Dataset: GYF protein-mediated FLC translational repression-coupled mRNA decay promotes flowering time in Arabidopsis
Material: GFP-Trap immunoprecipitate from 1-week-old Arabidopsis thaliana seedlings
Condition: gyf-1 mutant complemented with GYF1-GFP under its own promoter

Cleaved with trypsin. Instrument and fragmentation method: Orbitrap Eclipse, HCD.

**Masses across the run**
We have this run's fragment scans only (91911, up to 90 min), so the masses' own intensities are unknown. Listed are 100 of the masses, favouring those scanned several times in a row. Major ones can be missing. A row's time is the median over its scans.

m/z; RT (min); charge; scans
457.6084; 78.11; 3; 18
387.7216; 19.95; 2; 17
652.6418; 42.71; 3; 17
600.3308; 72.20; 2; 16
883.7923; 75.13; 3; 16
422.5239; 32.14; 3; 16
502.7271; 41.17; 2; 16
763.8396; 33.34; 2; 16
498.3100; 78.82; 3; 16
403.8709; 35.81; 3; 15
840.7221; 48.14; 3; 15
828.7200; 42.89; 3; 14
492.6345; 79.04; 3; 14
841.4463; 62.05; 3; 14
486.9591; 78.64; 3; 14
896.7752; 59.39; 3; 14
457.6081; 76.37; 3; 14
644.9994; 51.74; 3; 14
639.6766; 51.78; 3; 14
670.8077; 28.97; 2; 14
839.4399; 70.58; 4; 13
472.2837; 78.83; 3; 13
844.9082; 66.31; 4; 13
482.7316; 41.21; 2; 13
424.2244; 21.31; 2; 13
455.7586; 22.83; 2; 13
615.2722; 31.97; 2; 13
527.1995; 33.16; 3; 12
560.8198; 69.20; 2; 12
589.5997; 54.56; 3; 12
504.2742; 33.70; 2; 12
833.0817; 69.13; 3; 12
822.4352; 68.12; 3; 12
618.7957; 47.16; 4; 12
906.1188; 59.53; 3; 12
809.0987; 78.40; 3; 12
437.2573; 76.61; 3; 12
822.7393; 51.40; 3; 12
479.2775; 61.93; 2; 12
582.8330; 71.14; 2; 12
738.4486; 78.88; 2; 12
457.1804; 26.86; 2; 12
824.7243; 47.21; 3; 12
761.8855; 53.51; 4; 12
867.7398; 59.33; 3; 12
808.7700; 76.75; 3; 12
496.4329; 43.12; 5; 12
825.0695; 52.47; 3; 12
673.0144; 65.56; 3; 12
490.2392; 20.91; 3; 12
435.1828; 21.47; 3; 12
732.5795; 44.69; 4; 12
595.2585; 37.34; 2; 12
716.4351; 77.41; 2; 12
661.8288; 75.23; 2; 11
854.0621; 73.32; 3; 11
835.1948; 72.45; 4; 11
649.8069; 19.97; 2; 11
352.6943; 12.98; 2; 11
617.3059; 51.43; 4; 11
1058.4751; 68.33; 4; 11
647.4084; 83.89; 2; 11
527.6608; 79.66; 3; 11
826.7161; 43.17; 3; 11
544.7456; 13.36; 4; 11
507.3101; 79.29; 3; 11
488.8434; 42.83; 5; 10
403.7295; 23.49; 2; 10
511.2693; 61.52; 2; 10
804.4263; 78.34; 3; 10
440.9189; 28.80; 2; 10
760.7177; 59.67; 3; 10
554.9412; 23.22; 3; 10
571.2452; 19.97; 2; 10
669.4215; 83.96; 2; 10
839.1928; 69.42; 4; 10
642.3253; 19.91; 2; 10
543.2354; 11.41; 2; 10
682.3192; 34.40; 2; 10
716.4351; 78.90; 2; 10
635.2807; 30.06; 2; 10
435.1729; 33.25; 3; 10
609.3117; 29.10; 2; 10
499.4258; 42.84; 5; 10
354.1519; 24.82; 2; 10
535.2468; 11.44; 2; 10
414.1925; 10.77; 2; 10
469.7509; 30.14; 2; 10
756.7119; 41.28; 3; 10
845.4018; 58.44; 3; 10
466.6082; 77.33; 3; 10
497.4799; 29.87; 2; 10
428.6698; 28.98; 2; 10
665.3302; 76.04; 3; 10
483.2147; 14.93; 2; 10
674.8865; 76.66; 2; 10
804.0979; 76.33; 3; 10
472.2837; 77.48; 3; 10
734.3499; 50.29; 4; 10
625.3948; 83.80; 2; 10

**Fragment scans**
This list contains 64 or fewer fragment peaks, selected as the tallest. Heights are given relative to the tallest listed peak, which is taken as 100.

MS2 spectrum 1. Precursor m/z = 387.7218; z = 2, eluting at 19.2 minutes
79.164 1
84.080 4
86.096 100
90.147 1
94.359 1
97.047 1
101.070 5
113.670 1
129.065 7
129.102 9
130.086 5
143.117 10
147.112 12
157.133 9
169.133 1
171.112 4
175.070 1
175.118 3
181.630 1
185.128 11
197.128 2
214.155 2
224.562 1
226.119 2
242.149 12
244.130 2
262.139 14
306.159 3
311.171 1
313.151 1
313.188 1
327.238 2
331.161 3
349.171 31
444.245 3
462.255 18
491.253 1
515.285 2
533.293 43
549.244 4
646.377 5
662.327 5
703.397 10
Interpreted peaks:
  147.112 y1 +K
  262.139 y2 +D
  349.171 y3 +S
  462.255 y4 +L
  533.293 y5 +A
  646.377 y6 +I
  703.397 y7 +G
  129.065 b2 +AG
  242.149 b3 +I
  313.188 b4 +A
  129.102 y1-H2O
  130.086 y1-NH3
  244.130 y2-H2O
  331.161 y3-H2O
  444.245 y4-H2O
  515.285 y5-H2O
  101.070 a2
  214.155 a3
  143.117 int GI-CO
  157.133 int IA-CO
  171.112 int GI
  185.128 int IA
  84.080 immonium K-NH3
  86.096 immonium L/I
Possible peptides:
- AGIALSDK - secure
From: Glyceraldehyde-3-phosphate dehydrogenase GAPC2, cytosolic (GAPC2, Q9FX54) (or a close relative)

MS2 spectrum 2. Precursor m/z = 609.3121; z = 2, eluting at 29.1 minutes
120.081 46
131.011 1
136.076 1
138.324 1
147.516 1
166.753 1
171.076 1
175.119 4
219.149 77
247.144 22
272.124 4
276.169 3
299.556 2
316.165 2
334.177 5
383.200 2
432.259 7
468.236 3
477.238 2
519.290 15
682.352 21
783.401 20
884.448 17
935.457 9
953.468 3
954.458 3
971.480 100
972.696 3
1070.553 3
Interpreted peaks:
  175.119 y1 +R
  276.169 y2 +T
  432.259 y4 +GV
  519.290 y5 +S
  682.352 y6 +Y
  783.401 y7 +T
  884.448 y8 +T
  971.480 y9 +S
  1070.553 y10 +V
  247.144 b2 +FV
  334.177 b3 +S
  383.200 y7-H2O++
  953.468 y9-H2O
  954.458 y9-NH3
  477.238 y9-H2O++
  316.165 b3-H2O
  219.149 a2
  120.081 immonium F
  136.076 immonium Y
Possible peptides:
- FVSTTYSGVTR - secure
From: Keratin, type II cytoskeletal 1 (KRT1, P04264, Homo sapiens) (or a close relative), a common contaminant

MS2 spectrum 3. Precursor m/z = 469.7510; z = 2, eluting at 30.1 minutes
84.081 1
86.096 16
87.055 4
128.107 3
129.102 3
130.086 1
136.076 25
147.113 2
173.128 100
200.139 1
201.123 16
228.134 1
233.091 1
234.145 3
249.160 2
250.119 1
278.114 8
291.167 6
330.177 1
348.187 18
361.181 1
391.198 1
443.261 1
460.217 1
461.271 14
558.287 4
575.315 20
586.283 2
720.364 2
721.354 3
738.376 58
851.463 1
Interpreted peaks:
  147.113 y1 +K
  234.145 y2 +S
  291.167 y3 +G
  348.187 y4 +G
  461.271 y5 +L
  575.315 y6 +N
  738.376 y7 +Y
  851.463 y8 +L
  201.123 b2 +SL
  129.102 y1-H2O
  130.086 y1-NH3
  330.177 y4-H2O
  443.261 y5-H2O
  558.287 y6-NH3
  720.364 y7-H2O
  721.354 y7-NH3
  361.181 y7-NH3++
  460.217 b4-H2O
  173.128 a2
  200.139 int NL-CO
  228.134 int NL
  250.119 int YN-CO
  278.114 int YN
  391.198 int LYN
  84.081 immonium K-NH3
  86.096 immonium L/I
  87.055 immonium N
  136.076 immonium Y
Possible peptides:
- SLYNLGGSK - secure
From: Keratin, type II cytoskeletal 5 (KRT5, P13647, Homo sapiens) (or a close relative), a common contaminant

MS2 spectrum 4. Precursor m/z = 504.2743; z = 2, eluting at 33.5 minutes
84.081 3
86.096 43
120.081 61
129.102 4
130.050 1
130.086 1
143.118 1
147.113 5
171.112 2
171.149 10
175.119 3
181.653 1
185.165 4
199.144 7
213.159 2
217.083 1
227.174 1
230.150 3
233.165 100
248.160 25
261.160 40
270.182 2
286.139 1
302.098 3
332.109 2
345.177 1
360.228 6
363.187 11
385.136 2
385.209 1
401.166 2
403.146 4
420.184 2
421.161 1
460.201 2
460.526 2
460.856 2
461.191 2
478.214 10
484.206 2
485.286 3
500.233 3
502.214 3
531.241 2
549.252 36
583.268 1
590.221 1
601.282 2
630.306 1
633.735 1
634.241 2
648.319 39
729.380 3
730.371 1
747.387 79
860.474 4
Interpreted peaks:
  147.113 y1 +K
  248.160 y2 +T
  363.187 y3 +D
  478.214 y4 +D
  549.252 y5 +A
  648.319 y6 +V
  747.387 y7 +V
  860.474 y8 +I
  261.160 b2 +FI
  360.228 b3 +V
  129.102 y1-H2O
  130.086 y1-NH3
  230.150 y2-H2O
  345.177 y3-H2O
  460.201 y4-H2O
  461.191 y4-NH3
  531.241 y5-H2O
  630.306 y6-H2O
  729.380 y7-H2O
  233.165 a2
  143.118 int VA-CO
  171.112 int VA
  171.149 int VV-CO
  185.165 int IV-CO
  199.144 int VV
  213.159 int IV
  217.083 int DT
  270.182 int VVA
  286.139 int VAD
  302.098 int ADD
  332.109 int DDT
  385.209 int VVAD
  401.166 int VADD
  403.146 int ADDT
  84.081 immonium K-NH3
  86.096 immonium L/I
  120.081 immonium F
Possible peptides:
- FIVVADDTK - secure
From: Probable ribose-5-phosphate isomerase 3, chloroplastic (RPI3, Q9S726)

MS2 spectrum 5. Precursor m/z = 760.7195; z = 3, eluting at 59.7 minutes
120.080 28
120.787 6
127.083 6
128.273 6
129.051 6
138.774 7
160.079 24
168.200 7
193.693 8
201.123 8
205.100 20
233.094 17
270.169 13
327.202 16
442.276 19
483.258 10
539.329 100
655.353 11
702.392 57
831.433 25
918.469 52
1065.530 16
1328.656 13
Interpreted peaks:
  442.276 y4
  539.329 y5 +P
  270.169 y5++
  702.392 y6 +Y
  831.433 y7 +E
  918.469 y8 +S
  1065.530 y9 +F
  233.094 b2 +MT
  205.100 a2
  327.202 int PTK
  120.080 immonium F
Possible peptides:
- MTPTKPMVVETFSEYPPLGR - probable
From: Elongation factor 1-alpha 1 (A1, P0DH99)

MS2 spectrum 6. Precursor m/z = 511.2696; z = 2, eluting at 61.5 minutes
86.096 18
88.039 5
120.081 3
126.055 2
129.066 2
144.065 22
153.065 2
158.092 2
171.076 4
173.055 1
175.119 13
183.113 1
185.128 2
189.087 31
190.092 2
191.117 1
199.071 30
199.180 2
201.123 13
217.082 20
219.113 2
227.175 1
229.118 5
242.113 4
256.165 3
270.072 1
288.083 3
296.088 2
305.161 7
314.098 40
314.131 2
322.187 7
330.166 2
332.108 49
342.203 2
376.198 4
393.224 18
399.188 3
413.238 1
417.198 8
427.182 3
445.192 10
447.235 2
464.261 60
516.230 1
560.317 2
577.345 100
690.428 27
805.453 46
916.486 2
Interpreted peaks:
  175.119 y1 +R
  322.187 y2 +F
  393.224 y3 +A
  464.261 y4 +A
  577.345 y5 +L
  690.428 y6 +I
  805.453 y7 +D
  217.082 b2 +DT
  332.108 b3 +D
  445.192 b4 +I
  158.092 y1-NH3
  305.161 y2-NH3
  376.198 y3-NH3
  447.235 y4-NH3
  560.317 y5-NH3
  199.071 b2-H2O
  314.098 b3-H2O
  427.182 b4-H2O
  88.039 a1
  189.087 a2
  417.198 a4
  185.128 int LA
  191.117 int AF-CO
  199.180 int IL-CO
  201.123 int DI-CO
  219.113 int AF
  227.175 int IL
  229.118 int DI
  256.165 int LAA
  330.166 int TDI
  342.203 int DIL
  413.238 int DILA
  86.096 immonium L/I
  120.081 immonium F
  190.092 a2 isotope
Possible peptides:
- DTDILAAFR - secure
From: Ribulose bisphosphate carboxylase large chain (rbcL, O03042)

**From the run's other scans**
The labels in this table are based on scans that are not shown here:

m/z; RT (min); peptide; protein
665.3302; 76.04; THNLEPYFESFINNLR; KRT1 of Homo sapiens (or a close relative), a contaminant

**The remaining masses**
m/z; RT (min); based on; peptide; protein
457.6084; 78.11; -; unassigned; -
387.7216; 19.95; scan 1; AGIALSDK; GAPC2 (or a close relative)
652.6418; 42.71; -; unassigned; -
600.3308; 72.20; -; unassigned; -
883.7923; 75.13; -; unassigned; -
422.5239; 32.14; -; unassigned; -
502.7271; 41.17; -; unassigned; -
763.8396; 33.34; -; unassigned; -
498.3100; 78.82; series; probably an ethoxylated polymer, in a series with steps of C2H4O; -
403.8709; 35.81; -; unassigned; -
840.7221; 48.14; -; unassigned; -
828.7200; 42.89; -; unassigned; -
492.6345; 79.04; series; probably an ethoxylated polymer, in a series with steps of C2H4O; -
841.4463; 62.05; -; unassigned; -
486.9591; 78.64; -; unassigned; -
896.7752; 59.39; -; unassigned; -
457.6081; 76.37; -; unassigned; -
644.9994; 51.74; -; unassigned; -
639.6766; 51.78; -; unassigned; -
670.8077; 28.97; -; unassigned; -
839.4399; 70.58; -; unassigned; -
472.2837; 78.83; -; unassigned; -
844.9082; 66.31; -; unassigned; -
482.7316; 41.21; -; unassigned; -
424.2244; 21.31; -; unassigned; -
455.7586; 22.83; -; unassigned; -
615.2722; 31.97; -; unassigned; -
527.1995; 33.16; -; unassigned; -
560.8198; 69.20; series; probably an ethoxylated polymer, in a series with steps of C2H4O; -
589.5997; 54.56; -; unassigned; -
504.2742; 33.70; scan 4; FIVVADDTK; RPI3
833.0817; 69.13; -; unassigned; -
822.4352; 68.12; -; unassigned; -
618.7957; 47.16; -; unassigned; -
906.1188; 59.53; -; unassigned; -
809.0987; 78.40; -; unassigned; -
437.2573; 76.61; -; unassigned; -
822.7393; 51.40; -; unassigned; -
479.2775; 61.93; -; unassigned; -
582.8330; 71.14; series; probably an ethoxylated polymer, in a series with steps of C2H4O; -
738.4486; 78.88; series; probably an ethoxylated polymer, in a series with steps of C2H4O; -
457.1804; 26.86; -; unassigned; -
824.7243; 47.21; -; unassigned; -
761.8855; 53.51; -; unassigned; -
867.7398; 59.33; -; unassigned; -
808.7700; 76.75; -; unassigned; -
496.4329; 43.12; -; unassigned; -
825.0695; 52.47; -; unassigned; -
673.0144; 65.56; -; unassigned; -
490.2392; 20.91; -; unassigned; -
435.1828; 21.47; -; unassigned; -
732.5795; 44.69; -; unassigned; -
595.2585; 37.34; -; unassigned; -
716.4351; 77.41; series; probably an ethoxylated polymer, in a series with steps of C2H4O; -
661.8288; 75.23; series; probably an ethoxylated polymer, in a series with steps of C2H4O; -
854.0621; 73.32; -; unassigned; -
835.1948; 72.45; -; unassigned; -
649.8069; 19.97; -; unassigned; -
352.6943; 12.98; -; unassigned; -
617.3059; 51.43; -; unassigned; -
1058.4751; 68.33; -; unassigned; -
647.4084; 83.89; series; probably an ethoxylated polymer, in a series with steps of C2H4O; -
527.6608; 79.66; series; probably an ethoxylated polymer, in a series with steps of C2H4O; -
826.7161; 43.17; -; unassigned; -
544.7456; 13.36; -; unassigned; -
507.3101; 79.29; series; probably an ethoxylated polymer, in a series with steps of C2H4O; -
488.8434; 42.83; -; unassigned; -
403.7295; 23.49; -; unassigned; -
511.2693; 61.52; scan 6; DTDILAAFR; rbcL
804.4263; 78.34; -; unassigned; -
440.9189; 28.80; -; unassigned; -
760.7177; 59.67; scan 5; MTPTKPMVVETFSEYPPLGR; A1
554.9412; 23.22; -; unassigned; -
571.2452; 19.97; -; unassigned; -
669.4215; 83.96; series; probably an ethoxylated polymer, in a series with steps of C2H4O; -
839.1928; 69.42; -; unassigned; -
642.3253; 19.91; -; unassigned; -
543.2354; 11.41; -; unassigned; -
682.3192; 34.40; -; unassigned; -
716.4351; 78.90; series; probably an ethoxylated polymer, in a series with steps of C2H4O; -
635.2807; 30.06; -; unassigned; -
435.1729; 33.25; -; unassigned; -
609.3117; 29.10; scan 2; FVSTTYSGVTR; KRT1 of Homo sapiens (or a close relative), a contaminant
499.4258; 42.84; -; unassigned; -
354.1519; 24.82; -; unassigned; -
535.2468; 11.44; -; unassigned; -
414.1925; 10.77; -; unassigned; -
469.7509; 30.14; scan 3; SLYNLGGSK; KRT5 of Homo sapiens (or a close relative), a contaminant
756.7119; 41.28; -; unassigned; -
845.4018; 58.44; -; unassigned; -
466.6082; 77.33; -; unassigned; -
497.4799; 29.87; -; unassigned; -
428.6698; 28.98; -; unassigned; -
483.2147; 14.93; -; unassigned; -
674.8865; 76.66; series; probably an ethoxylated polymer, in a series with steps of C2H4O; -
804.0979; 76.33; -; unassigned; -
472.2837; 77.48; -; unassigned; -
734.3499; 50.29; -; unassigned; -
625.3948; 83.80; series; probably an ethoxylated polymer, in a series with steps of C2H4O; -

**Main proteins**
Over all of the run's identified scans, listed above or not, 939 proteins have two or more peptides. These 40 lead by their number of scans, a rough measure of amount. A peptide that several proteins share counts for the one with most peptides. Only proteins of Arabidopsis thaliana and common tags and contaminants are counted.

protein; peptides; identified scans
Keratin, type II cytoskeletal 1 (KRT1, P04264, Homo sapiens), a common contaminant; 45; 201
GYF domain-containing protein (At1g24300, F4I982); 60; 175
Keratin, type II cytoskeletal 6A (KRT6A, P02538, Homo sapiens), a common contaminant; 35; 147
Keratin, type I cytoskeletal 10 (KRT10, P13645, Homo sapiens), a common contaminant; 36; 143
Trypsin (P00761, Sus scrofa), a common contaminant; 13; 106
Keratin, type I cytoskeletal 14 (KRT14, P02533, Homo sapiens), a common contaminant; 30; 101
(S)-2-hydroxy-acid oxidase (AT9943_LOCUS11023, A0A7G2EKV9); 26; 89
ATP synthase subunit beta-1, mitochondrial (At5g08670, P83483) (or a close relative); 22; 88
Glyceraldehyde-3-phosphate dehydrogenase GAPC2, cytosolic (GAPC2, Q9FX54); 29; 85
S-adenosylmethionine synthase 3 (METK3, Q9SJL8); 22; 75
Keratin, type I cytoskeletal 16 (KRT16, P08779, Homo sapiens), a common contaminant; 19; 69
Elongation factor 2 (LOS1, Q9ASR1); 32; 66
Fructose-bisphosphate aldolase 8, cytosolic (FBA8, Q9LF98); 18; 65
Ribulose bisphosphate carboxylase large chain (rbcL, O03042); 18; 63
Keratin, type I cytoskeletal 9 (KRT9, P35527, Homo sapiens), a common contaminant; 17; 61
Heat shock 70 kDa protein 1 (HSP70-1, P22953); 21; 59
L-ascorbate peroxidase 1, cytosolic (APX1, Q05431); 15; 59
Elongation factor 1-alpha 1 (A1, P0DH99); 18; 57
Glyceraldehyde-3-phosphate dehydrogenase GAPA1, chloroplastic (GAPA1, P25856); 17; 57
Keratin, type II cytoskeletal 5 (KRT5, P13647, Homo sapiens), a common contaminant; 17; 57
Catalase-3 (CAT3, Q42547); 18; 56
ATP synthase subunit beta, chloroplastic (atpB, P19366); 17; 53
Phosphoglycerate kinase 1, chloroplastic (PGK1, Q9LD57); 17; 49
Albumin (ALB, P02768, Homo sapiens), a common contaminant; 20; 44
Nitrilase 1 (NIT1, P32961); 11; 44
Actin-7 (ACT7, P53492); 17; 43
Bifunctional enolase 2/transcriptional activator (ENO2, P25696); 16; 43
Tubulin beta-7 chain (TUBB7, P29515); 14; 43
Keratin, type I cytoskeletal 17 (KRT17, Q04695, Homo sapiens), a common contaminant; 14; 43
ATP synthase subunit alpha, mitochondrial (ATPA, P92549); 20; 42
Transketolase-1, chloroplastic (TKL-1, Q8RWV0); 17; 41
Geranylgeranyl diphosphate reductase, chloroplastic (CHLP, Q9CA67); 16; 40
Glyceraldehyde-3-phosphate dehydrogenase GAPB, chloroplastic (GAPB, P25857); 14; 40
Glycine dehydrogenase (decarboxylating) 2, mitochondrial (GLDP2, O80988); 19; 39
Ribulose bisphosphate carboxylase small subunit 1A, chloroplastic (RBCS-1A, P10795); 9; 38
Eukaryotic initiation factor 4A-1 (EIF4A1, P41376); 15; 37
Ribulose bisphosphate carboxylase/oxygenase activase, chloroplastic (RCA, P10896); 15; 37
Catalase-2 (CAT2, P25819); 10; 36
5-methyltetrahydropteroyltriglutamate--homocysteine methyltransferase 1 (MS1, O50008); 15; 35
Aminomethyltransferase, mitochondrial (GDCST, O65396); 15; 35